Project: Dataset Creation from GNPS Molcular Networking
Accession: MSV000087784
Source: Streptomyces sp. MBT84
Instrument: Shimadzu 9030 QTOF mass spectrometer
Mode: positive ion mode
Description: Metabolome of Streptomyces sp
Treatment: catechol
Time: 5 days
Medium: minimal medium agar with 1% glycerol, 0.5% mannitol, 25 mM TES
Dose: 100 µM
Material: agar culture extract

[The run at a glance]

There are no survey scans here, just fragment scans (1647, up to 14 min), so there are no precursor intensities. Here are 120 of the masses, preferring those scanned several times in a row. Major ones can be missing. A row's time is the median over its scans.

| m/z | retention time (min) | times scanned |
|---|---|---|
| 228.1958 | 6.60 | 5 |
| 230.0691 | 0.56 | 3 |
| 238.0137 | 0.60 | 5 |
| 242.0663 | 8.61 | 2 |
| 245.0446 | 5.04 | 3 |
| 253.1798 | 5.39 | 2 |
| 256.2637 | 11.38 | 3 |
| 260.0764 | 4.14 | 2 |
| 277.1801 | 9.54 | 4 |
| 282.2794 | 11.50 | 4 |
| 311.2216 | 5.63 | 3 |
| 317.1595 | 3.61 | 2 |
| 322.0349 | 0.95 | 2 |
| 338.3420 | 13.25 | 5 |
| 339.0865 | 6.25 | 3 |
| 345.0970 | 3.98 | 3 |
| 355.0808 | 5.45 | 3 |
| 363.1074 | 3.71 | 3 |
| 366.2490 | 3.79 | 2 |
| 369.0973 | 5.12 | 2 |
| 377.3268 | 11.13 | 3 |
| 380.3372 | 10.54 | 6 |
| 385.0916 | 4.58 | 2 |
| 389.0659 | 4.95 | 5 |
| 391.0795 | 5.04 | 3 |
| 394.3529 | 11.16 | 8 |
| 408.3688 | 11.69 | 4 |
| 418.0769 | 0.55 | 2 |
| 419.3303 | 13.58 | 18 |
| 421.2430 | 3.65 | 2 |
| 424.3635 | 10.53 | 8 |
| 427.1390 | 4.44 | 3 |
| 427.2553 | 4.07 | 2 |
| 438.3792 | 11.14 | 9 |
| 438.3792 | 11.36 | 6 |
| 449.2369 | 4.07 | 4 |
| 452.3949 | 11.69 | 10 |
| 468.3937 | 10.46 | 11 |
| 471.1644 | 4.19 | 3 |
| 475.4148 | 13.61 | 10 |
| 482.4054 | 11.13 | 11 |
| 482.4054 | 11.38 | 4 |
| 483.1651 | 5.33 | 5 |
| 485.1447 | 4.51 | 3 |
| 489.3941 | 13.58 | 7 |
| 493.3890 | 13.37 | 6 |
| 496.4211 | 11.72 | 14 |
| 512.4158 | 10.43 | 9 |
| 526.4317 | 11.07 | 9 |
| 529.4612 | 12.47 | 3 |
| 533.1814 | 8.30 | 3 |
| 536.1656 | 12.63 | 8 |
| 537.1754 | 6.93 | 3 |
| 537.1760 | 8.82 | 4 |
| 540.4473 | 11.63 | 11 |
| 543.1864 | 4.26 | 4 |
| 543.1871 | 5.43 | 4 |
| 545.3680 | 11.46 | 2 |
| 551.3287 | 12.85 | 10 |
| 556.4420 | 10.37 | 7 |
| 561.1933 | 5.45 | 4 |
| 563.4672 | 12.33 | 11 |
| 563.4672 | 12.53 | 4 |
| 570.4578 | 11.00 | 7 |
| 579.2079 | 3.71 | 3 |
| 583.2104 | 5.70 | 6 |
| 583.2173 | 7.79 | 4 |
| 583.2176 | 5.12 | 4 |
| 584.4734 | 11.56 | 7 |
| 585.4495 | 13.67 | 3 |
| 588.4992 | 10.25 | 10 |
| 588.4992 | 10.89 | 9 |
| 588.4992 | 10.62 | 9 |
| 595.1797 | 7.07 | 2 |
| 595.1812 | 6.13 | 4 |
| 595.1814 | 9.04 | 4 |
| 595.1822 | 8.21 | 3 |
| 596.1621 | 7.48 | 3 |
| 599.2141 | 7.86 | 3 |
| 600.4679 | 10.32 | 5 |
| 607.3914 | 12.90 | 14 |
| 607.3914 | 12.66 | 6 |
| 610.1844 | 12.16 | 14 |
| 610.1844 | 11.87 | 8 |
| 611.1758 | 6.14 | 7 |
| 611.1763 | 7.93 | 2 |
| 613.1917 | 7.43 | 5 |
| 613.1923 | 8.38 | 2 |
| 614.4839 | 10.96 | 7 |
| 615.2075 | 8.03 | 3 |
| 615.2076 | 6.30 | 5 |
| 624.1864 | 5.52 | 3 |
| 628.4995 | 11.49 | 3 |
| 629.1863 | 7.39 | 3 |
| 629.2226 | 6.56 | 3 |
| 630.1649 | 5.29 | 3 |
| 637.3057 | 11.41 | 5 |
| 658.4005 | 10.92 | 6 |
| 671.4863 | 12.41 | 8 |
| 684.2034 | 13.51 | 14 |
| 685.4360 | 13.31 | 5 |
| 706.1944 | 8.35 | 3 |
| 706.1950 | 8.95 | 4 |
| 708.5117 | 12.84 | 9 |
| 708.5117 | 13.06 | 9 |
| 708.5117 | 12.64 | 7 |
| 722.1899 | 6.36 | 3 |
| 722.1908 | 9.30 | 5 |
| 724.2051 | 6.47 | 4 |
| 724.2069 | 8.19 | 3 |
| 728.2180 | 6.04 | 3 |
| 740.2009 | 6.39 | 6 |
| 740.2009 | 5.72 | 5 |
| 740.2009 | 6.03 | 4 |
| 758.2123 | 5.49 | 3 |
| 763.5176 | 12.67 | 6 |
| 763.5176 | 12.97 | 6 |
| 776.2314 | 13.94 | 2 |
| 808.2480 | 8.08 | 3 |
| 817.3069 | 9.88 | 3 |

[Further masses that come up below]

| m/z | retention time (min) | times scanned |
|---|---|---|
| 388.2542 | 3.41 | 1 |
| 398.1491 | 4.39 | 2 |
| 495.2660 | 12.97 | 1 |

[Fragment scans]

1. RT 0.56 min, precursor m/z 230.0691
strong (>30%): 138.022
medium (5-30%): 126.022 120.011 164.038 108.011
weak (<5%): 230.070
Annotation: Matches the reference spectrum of TES. Formula C6H15NO6S, ion [M+H]+, structure O=S(=O)(O)CCNC(CO)(CO)CO. Class: Organic sulfonic acids and derivatives.
Assigned peaks: 108.011 = C2H6NO2S+ | 120.011 = C3H6NO2S+ | 126.022 = C2H8NO3S+ | 138.022 = C3H8NO3S+ | 164.038 = C5H10NO3S+ | 230.070 = precursor

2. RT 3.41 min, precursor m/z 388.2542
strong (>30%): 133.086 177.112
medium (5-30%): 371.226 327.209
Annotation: Octaethylene glycol, OCCOCCOCCOCCOCCOCCOCCOCCO; C16H34O9, [M+NH4]+. No standard was run. Likely class: Organooxygen compounds.
Possible structures for C16H34O9 [M+NH4]+ (probability): Octaethylene glycol, OCCOCCOCCOCCOCCOCCOCCOCCO, p=0.91 | none of these, p=0.09
Assigned peaks: 133.086 = C6H13O3+ from *CCOCCOCCO | 177.112 = C8H17O4+ from *CCOCCOCCOCCO | 371.226 = C16H35O9+

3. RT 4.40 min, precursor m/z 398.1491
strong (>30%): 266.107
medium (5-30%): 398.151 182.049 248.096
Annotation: [M+H]+ of C16H23N5O5S, probably 2-Methylthioribosyl-trans-zeatin, CSc1nc(NCC=C(C)CO)c2ncn(C3OC(CO)C(O)C3O)c2n1.
Possible structures for C16H23N5O5S [M+H]+ (probability): 2-Methylthioribosyl-trans-zeatin, CSc1nc(NCC=C(C)CO)c2ncn(C3OC(CO)C(O)C3O)c2n1, p=0.71 | none of these, p=0.29
Assigned peaks: 182.049 = C6H8N5S+ | 248.096 = C11H14N5S+ | 266.107 = C11H16N5OS+ from *n1cnc2c(NCC=C(C)CO)nc(SC)nc21 | 398.151 = precursor

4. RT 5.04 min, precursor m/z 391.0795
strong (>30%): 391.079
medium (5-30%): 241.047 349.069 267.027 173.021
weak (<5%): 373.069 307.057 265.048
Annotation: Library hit: 2-({2-[(2,4-dihydroxy-6-methylphenyl)carbonyl]-3-hydroxyphenyl}methyl)-6-hydroxy-4H-pyran-4-one; C20H16O7; [M+Na]+; Cc1cc(O)cc(O)c1C(=O)c1c(O)cccc1Cc1cc(O)cc(=O)o1. Class: Benzenoids > Benzene and substituted derivatives.
Assigned peaks: 173.021 = C8H6NaO3+ | 241.047 = C12H10NaO4+ | 267.027 = C13H8NaO5+ | 349.069 = C18H14NaO6+ | 373.069 = C20H14NaO6+ | 391.079 = precursor

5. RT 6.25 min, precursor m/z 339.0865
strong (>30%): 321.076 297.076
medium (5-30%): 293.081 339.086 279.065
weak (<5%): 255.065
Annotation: [M+H]+, C19H14O6, CC1(O)CC(=O)c2c(cc(O)c3c2C(=O)c2cccc(O)c2C3=O)C1, Rabelomycin [level 2]. Class: Phenylpropanoids and polyketides > Angucyclines.
Assigned peaks: 255.065 = C15H11O4+ | 279.065 = C17H11O4+ | 293.081 = C18H13O4+ | 297.076 = C17H13O5+ | 321.076 = C19H13O5+ | 339.086 = precursor

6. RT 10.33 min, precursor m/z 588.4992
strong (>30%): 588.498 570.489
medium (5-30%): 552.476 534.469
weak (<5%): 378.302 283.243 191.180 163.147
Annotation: C37H66NO4+; most likely C37H65NO4 as [M+H]+. No structure assigned. Likely class: Prenol lipids.
Possible structures for C37H65NO4 [M+H]+ (probability): CC(=O)NCC(O)C(O)C(O)CCC(C)C1CCC2(C)C1CCC1(C)C2CCC2C3(C)CCCC(C)(C)C3CCC21C (in silico), p=0.21 | none of these, p=0.79
Assigned peaks: 378.302 = C23H40NO3+ | 552.476 = C37H62NO2+ | 570.489 = C37H64NO3+ | 588.498 = precursor

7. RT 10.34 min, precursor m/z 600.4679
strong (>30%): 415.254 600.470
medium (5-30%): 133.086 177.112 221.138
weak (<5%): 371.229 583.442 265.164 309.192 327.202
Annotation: [M+NH4]+ of C30H62O10; probably Polidocanol, CCCCCCCCCCCCOCCOCCOCCOCCOCCOCCOCCOCCOCCO or a near isomer. Likely class: Organooxygen compounds.
Assigned peaks: 133.086 = C6H13O3+ | 177.112 = C8H17O4+ | 221.138 = C10H21O5+ | 371.229 = C16H35O9+ | 415.254 = C18H39O10+ | 600.470 = precursor

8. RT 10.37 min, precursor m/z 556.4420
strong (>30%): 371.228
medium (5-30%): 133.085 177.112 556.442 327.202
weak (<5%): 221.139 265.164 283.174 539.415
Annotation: [M+NH4]+ of C28H58O9; probably Octaethylene glycol monododecyl ether, CCCCCCCCCCCCOCCOCCOCCOCCOCCOCCOCCOCCO or a near isomer. Likely class: Organooxygen compounds.
Assigned peaks: 133.085 = C6H13O3+ | 177.112 = C8H17O4+ | 265.164 = C12H25O6+ | 283.174 = C12H27O7+ | 327.202 = C14H31O8+ | 371.228 = C16H35O9+ | 556.442 = precursor

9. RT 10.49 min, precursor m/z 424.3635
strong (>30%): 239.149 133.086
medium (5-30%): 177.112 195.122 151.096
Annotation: [M+NH4]+ of C22H46O6; probably Laureth-5, CCCCCCCCCCCCOCCOCCOCCOCCOCCO or a near isomer. Likely class: Organooxygen compounds.
Possible structures for C22H46O6 [M+NH4]+ (probability): Laureth-5, CCCCCCCCCCCCOCCOCCOCCOCCOCCO, p=0.44 | CCCCCCCCCCC(C)OCCOCCOCCOCCOCCO, p=0.17 | CCCCCCCCCC(CC)OCCOCCOCCOCCOCCO, p=0.04 | CCCCCCCC(CCCC)OCCOCCOCCOCCOCCO, p=0.03 | none of these, p=0.32
Assigned peaks: 151.096 = C6H15O4+ | 195.122 = C8H19O5+ | 239.149 = C10H23O6+

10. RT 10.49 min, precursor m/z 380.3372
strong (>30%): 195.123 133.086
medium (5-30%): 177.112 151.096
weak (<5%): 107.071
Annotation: Tentatively 3,6,9,12-Tetraoxatetracosan-1-ol, CCCCCCCCCCCCOCCOCCOCCOCCO or a related isomer (C20H42O5, [M+NH4]+). Likely class: Organooxygen compounds.
Assigned peaks: 151.096 = C6H15O4+ | 195.123 = C8H19O5+

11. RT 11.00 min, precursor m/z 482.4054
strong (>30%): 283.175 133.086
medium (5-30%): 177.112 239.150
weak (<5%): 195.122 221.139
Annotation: C25H56NO7+; most likely C25H52O7 as [M+NH4]+. No structure assigned. Likely class: Organooxygen compounds.
Possible structures for C25H52O7 [M+NH4]+ (probability): CCCCCCCCCCCCCOCCOCCOCCOCCOCCOCCO, p=0.24 | CCCCCCCCCCCC(C)OCCOCCOCCOCCOCCOCCO (in silico), p=0.08 | none of these, p=0.68
Assigned peaks: 195.122 = C8H19O5+ | 239.150 = C10H23O6+ | 283.175 = C12H27O7+

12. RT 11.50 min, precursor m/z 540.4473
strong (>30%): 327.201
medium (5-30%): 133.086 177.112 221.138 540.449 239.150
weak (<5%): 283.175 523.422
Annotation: C28H62NO8+; most likely C28H58O8 as [M+NH4]+. No structure assigned.
Possible structures for C28H58O8 [M+NH4]+ (probability): CCCCCCCCCCCCCCOCCOCCOCCOCCOCCOCCOCCO, p=0.26 | CCCCCCCCCCCCC(C)OCCOCCOCCOCCOCCOCCOCCO (in silico), p=0.06 | none of these, p=0.68
Assigned peaks: 283.175 = C12H27O7+ | 327.201 = C14H31O8+ | 540.449 = precursor

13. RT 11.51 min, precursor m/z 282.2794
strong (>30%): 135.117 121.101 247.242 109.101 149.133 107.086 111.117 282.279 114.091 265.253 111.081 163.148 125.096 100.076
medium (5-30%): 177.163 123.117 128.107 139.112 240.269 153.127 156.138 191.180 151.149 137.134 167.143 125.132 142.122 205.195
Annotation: Tentatively the lipid FA 18:1 amide (C18H35NO, [M+H]+).
Assigned peaks: 100.076 = C5H10NO+ | 107.086 = C8H11+ | 109.101 = C8H13+ | 111.081 = C7H11O+ | 111.117 = C8H15+ | 114.091 = C6H12NO+ | 121.101 = C9H13+ | 123.117 = C9H15+ | 125.096 = C8H13O+ | 125.132 = C9H17+ | 128.107 = C7H14NO+ | 135.117 = C10H15+ | 139.112 = C9H15O+ | 142.122 = C8H16NO+ | 149.133 = C11H17+ | 151.149 = C11H19+ | 153.127 = C10H17O+ | 156.138 = C9H18NO+ | 167.143 = C11H19O+ | 205.195 = C15H25+ | 240.269 = C16H34N+ | 247.242 = C18H31+ | 265.253 = C18H33O+ | 282.279 = precursor

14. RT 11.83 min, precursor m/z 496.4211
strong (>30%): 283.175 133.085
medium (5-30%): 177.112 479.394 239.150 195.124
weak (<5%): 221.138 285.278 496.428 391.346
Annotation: C26H58NO7+; most likely C26H54O7 as [M+NH4]+. No structure assigned. Likely class: Organooxygen compounds.
Assigned peaks: 239.150 = C10H23O6+ | 283.175 = C12H27O7+ | 479.394 = C26H55O7+

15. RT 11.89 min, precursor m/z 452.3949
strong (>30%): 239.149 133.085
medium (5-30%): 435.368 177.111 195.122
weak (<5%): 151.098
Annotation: C24H54NO6+; most likely C24H50O6 as [M+NH4]+. No structure assigned. Likely class: Organooxygen compounds.
Possible structures for C24H50O6 [M+NH4]+ (probability): CCCCCCCCCCCCCCOCCOCCOCCOCCOCCO, p=0.43 | CCCCCCCCCCCCC(C)OCCOCCOCCOCCOCCO (in silico), p=0.05 | none of these, p=0.52
Assigned peaks: 195.122 = C8H19O5+ | 239.149 = C10H23O6+ | 435.368 = C24H51O6+

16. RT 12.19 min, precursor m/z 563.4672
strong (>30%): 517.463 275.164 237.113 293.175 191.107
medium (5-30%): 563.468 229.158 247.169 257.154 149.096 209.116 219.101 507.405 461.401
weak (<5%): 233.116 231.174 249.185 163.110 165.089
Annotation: C35H63O5+; most likely C35H62O5 as [M+H]+. No structure assigned.
Assigned peaks: 149.096 = C10H13O+ | 191.107 = C12H15O2+ | 209.116 = C12H17O3+ | 219.101 = C13H15O3+ | 229.158 = C16H21O+ | 231.174 = C16H23O+ | 237.113 = C13H17O4+ | 247.169 = C16H23O2+ | 257.154 = C17H21O2+ | 275.164 = C17H23O3+ | 293.175 = C17H25O4+ | 507.405 = C31H55O5+ | 517.463 = C34H61O3+ | 563.468 = precursor

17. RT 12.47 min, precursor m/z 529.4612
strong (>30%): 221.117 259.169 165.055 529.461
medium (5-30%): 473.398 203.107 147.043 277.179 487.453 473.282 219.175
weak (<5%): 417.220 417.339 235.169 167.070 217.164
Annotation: Tentatively CCCCCCCCCCCCCCCCCCOC(=O)C=Cc1cc(C(C)(C)C)c(O)c(C(C)(C)C)c1 or a related isomer (C35H60O3, [M+H]+).
Assigned peaks: 147.043 = C9H7O2+ | 165.055 = C9H9O3+ | 203.107 = C13H15O2+ | 219.175 = C15H23O+ | 221.117 = C13H17O3+ | 259.169 = C17H23O2+ | 277.179 = C17H25O3+ | 473.398 = C31H53O3+ | 529.461 = precursor

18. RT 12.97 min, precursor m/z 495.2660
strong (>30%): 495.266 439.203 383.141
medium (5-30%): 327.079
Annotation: Tentatively tris(4-tert-butylphenyl) phosphate, CC(C)(C)c1ccc(OP(=O)(Oc2ccc(C(C)(C)C)cc2)Oc2ccc(C(C)(C)C)cc2)cc1 (C30H39O4P, [M+H]+). Likely class: Organic phosphoric acids and derivatives.
Possible structures for C30H39O4P [M+H]+ (probability): tris(4-tert-butylphenyl) phosphate, CC(C)(C)c1ccc(OP(=O)(Oc2ccc(C(C)(C)C)cc2)Oc2ccc(C(C)(C)C)cc2)cc1, p=0.53 | Tris(tert-butylphenyl) phosphate, CC(C)(C)c1ccccc1OP(=O)(Oc1ccccc1C(C)(C)C)Oc1ccccc1C(C)(C)C, p=0.09 | tris[4-(2-methylpropyl)phenyl] phosphate, CC(C)Cc1ccc(OP(=O)(Oc2ccc(CC(C)C)cc2)Oc2ccc(CC(C)C)cc2)cc1, p=0.06 | none of these, p=0.32
Assigned peaks: 327.079 = C18H16O4P+ | 383.141 = C22H24O4P+ | 439.203 = C26H32O4P+ | 495.266 = precursor

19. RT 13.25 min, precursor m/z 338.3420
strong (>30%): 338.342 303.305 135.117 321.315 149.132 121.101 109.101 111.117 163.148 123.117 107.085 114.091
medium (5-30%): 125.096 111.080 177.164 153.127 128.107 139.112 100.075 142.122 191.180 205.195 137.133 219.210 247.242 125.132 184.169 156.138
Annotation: Level 3: C22H43NO | [M+H]+ | FA 22:1 amide or isomer. Double-bond position and branching are not determined. Belongs to fatty acid amide.
Assigned peaks: 109.101 = C8H13+ | 111.117 = C8H15+ | 114.091 = C6H12NO+ | 121.101 = C9H13+ | 123.117 = C9H15+ | 125.132 = C9H17+ | 128.107 = C7H14NO+ | 135.117 = C10H15+ | 137.133 = C10H17+ | 139.112 = C9H15O+ | 142.122 = C8H16NO+ | 149.132 = C11H17+ | 153.127 = C10H17O+ | 156.138 = C9H18NO+ | 163.148 = C12H19+ | 177.164 = C13H21+ | 184.169 = C11H22NO+ | 303.305 = C22H39+ | 321.315 = C22H41O+ | 338.342 = precursor

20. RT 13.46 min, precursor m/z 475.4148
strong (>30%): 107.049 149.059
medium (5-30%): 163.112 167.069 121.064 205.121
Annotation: [M+H]+ of C31H54O3; probably octadecyl 3-(3-tert-butyl-4-hydroxyphenyl)propanoate, CCCCCCCCCCCCCCCCCCOC(=O)CCc1ccc(O)c(C(C)(C)C)c1 or a near isomer. Likely class: Fatty Acyls.
Assigned peaks: 107.049 = C7H7O+ | 121.064 = C8H9O+ | 149.059 = C9H9O2+ | 163.112 = C11H15O+ | 167.069 = C9H11O3+ | 205.121 = C13H17O2+

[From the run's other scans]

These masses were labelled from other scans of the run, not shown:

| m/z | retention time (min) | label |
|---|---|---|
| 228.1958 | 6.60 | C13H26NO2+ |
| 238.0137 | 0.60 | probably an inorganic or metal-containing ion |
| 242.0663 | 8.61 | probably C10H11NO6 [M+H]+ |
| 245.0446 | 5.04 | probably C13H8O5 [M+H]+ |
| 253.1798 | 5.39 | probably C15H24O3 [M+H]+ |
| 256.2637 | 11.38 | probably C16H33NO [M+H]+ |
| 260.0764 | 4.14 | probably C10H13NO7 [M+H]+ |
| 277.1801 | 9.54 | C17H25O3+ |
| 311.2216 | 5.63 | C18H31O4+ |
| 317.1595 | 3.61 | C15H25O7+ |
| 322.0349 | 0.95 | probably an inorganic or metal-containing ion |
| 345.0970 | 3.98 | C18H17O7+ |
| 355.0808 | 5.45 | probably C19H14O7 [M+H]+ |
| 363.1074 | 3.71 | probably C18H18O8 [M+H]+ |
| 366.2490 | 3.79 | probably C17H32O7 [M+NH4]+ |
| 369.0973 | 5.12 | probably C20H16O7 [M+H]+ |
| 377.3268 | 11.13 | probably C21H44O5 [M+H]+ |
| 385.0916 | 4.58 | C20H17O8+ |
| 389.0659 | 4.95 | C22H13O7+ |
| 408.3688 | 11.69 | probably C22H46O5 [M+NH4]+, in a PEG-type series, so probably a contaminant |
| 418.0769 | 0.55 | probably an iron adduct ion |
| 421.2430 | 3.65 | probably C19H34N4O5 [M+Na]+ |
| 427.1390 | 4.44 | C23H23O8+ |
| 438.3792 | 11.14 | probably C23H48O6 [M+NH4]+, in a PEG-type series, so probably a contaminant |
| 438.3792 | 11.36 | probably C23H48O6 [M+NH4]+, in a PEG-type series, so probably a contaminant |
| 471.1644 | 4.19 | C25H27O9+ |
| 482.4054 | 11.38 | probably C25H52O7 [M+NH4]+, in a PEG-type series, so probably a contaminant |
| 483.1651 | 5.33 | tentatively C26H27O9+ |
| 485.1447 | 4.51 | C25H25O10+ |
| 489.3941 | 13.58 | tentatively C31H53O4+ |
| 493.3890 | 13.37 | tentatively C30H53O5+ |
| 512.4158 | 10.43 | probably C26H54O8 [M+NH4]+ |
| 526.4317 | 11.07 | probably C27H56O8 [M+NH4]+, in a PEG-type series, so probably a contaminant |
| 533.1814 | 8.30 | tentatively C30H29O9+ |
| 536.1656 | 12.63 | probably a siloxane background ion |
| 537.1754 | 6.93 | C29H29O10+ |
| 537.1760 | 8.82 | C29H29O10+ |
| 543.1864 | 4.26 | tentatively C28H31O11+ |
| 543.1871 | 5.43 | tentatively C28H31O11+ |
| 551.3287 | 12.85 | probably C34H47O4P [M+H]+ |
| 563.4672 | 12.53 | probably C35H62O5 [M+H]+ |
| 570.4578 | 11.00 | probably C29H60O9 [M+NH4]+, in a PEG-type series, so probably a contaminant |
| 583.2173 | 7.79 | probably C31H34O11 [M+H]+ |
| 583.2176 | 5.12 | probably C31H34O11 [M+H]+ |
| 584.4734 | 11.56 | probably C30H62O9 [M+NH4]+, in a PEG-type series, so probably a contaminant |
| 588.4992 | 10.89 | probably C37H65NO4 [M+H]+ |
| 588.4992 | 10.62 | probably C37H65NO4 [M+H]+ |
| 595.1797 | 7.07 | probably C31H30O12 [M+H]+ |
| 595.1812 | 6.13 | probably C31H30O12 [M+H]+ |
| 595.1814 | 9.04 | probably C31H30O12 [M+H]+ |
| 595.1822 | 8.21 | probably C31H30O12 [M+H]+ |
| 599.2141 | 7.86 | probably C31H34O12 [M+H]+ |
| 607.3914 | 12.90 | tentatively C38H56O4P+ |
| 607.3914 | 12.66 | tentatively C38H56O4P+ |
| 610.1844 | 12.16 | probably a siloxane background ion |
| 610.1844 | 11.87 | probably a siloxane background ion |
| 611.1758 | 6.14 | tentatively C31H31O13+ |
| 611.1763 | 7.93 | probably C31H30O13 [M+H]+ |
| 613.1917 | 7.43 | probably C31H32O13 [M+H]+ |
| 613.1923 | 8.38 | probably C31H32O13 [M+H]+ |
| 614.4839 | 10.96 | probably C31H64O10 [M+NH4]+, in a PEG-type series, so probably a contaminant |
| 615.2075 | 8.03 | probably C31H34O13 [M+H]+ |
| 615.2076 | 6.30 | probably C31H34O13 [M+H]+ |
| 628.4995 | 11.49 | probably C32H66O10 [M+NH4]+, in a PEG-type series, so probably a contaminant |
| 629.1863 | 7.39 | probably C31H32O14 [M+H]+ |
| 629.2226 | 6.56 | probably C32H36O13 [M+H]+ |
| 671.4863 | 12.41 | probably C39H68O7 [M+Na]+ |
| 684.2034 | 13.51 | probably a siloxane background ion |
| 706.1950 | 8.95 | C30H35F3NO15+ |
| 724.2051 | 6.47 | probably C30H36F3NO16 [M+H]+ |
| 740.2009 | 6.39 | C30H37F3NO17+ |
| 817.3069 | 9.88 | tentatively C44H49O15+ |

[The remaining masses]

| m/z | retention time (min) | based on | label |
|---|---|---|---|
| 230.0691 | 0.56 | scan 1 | putatively TES, C6H15NO6S [M+H]+, usually a lab contaminant |
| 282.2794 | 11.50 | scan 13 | tentatively FA 18:1 amide, C18H35NO [M+H]+, usually a lab contaminant |
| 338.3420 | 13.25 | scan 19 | tentatively FA 22:1 amide or an isomer, C22H43NO [M+H]+, usually a lab contaminant |
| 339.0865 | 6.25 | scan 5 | putatively Rabelomycin, C19H14O6 [M+H]+ |
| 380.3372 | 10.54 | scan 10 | tentatively 3,6,9,12-Tetraoxatetracosan-1-ol or an isomer, C20H42O5 [M+NH4]+, usually a lab contaminant |
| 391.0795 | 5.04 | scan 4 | putatively 2-({2-[(2,4-dihydroxy-6-methylphenyl)carbonyl]-3-hydroxyphenyl}methyl)-6-hydroxy-4H-pyran-4-one, C20H16O7 [M+Na]+ |
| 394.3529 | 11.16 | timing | probably [M+NH4]+ of the molecule that gives 377.3268 (C21H44O5) |
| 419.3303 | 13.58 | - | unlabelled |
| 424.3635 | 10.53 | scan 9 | likely Laureth-5 or an isomer, C22H46O6 [M+NH4]+, usually a lab contaminant |
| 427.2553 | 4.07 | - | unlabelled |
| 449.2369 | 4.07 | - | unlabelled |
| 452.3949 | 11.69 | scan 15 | probably C24H50O6 [M+NH4]+, in a PEG-type series, so probably a contaminant |
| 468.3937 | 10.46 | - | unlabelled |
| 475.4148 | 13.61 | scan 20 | likely octadecyl 3-(3-tert-butyl-4-hydroxyphenyl)propanoate or an isomer, C31H54O3 [M+H]+, usually a lab contaminant |
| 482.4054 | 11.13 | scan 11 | probably C25H52O7 [M+NH4]+, in a PEG-type series, so probably a contaminant |
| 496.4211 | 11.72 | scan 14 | probably C26H54O7 [M+NH4]+, in a PEG-type series, so probably a contaminant |
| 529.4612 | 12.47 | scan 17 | tentatively CCCCCCCCCCCCCCCCCCOC(=O)C=Cc1cc(C(C)(C)C)c(O)c(C(C)(C)C)c1 or an isomer, C35H60O3 [M+H]+, usually a lab contaminant |
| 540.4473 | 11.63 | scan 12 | probably C28H58O8 [M+NH4]+, in a PEG-type series, so probably a contaminant |
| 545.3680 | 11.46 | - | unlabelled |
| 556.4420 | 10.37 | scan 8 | likely Octaethylene glycol monododecyl ether or an isomer, C28H58O9 [M+NH4]+, usually a lab contaminant |
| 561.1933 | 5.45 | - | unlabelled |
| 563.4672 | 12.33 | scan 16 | probably C35H62O5 [M+H]+ |
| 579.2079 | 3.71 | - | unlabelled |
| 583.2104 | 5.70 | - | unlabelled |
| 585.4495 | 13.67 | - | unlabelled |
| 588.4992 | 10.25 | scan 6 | probably C37H65NO4 [M+H]+ |
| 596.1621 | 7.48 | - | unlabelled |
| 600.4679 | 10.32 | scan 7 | likely Polidocanol or an isomer, C30H62O10 [M+NH4]+, usually a lab contaminant |
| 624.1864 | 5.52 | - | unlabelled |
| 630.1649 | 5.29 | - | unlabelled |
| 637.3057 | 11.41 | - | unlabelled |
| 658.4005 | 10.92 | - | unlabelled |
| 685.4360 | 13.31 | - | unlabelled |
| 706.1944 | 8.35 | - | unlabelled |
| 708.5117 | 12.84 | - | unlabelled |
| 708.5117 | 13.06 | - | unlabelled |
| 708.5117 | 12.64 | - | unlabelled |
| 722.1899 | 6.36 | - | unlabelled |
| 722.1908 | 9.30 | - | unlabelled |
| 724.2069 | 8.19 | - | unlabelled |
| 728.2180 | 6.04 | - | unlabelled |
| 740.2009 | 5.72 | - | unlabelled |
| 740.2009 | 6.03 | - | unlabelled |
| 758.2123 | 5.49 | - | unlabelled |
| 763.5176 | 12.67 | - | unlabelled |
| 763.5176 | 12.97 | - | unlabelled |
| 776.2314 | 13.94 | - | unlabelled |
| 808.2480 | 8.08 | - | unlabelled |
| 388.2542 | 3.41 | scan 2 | Octaethylene glycol, C16H34O9 [M+NH4]+, usually a lab contaminant |
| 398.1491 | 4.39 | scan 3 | likely 2-Methylthioribosyl-trans-zeatin, C16H23N5O5S [M+H]+ |
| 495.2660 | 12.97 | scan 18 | tentatively tris(4-tert-butylphenyl) phosphate, C30H39O4P [M+H]+, usually a lab contaminant |

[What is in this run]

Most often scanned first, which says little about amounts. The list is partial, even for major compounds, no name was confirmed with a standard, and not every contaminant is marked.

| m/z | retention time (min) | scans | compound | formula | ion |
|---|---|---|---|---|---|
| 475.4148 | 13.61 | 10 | likely octadecyl 3-(3-tert-butyl-4-hydroxyphenyl)propanoate or an isomer, usually a lab contaminant | C31H54O3 | [M+H]+ |
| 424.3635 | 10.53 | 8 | likely Laureth-5 or an isomer, usually a lab contaminant | C22H46O6 | [M+NH4]+ |
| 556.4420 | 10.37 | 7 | likely Octaethylene glycol monododecyl ether or an isomer, usually a lab contaminant | C28H58O9 | [M+NH4]+ |
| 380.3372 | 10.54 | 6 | tentatively 3,6,9,12-Tetraoxatetracosan-1-ol or an isomer, usually a lab contaminant | C20H42O5 | [M+NH4]+ |
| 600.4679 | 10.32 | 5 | likely Polidocanol or an isomer, usually a lab contaminant | C30H62O10 | [M+NH4]+ |
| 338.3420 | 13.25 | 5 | tentatively FA 22:1 amide or an isomer, usually a lab contaminant | C22H43NO | [M+H]+ |
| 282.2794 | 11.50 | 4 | tentatively FA 18:1 amide, usually a lab contaminant | C18H35NO | [M+H]+ |
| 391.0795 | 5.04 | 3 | putatively 2-({2-[(2,4-dihydroxy-6-methylphenyl)carbonyl]-3-hydroxyphenyl}methyl)-6-hydroxy-4H-pyran-4-one | C20H16O7 | [M+Na]+ |
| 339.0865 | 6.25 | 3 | putatively Rabelomycin | C19H14O6 | [M+H]+ |
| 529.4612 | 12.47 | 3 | tentatively CCCCCCCCCCCCCCCCCCOC(=O)C=Cc1cc(C(C)(C)C)c(O)c(C(C)(C)C)c1 or an isomer, usually a lab contaminant | C35H60O3 | [M+H]+ |
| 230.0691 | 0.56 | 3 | putatively TES, usually a lab contaminant | C6H15NO6S | [M+H]+ |
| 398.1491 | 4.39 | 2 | likely 2-Methylthioribosyl-trans-zeatin | C16H23N5O5S | [M+H]+ |
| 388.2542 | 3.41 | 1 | Octaethylene glycol, usually a lab contaminant | C16H34O9 | [M+NH4]+ |
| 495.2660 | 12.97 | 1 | tentatively tris(4-tert-butylphenyl) phosphate, usually a lab contaminant | C30H39O4P | [M+H]+ |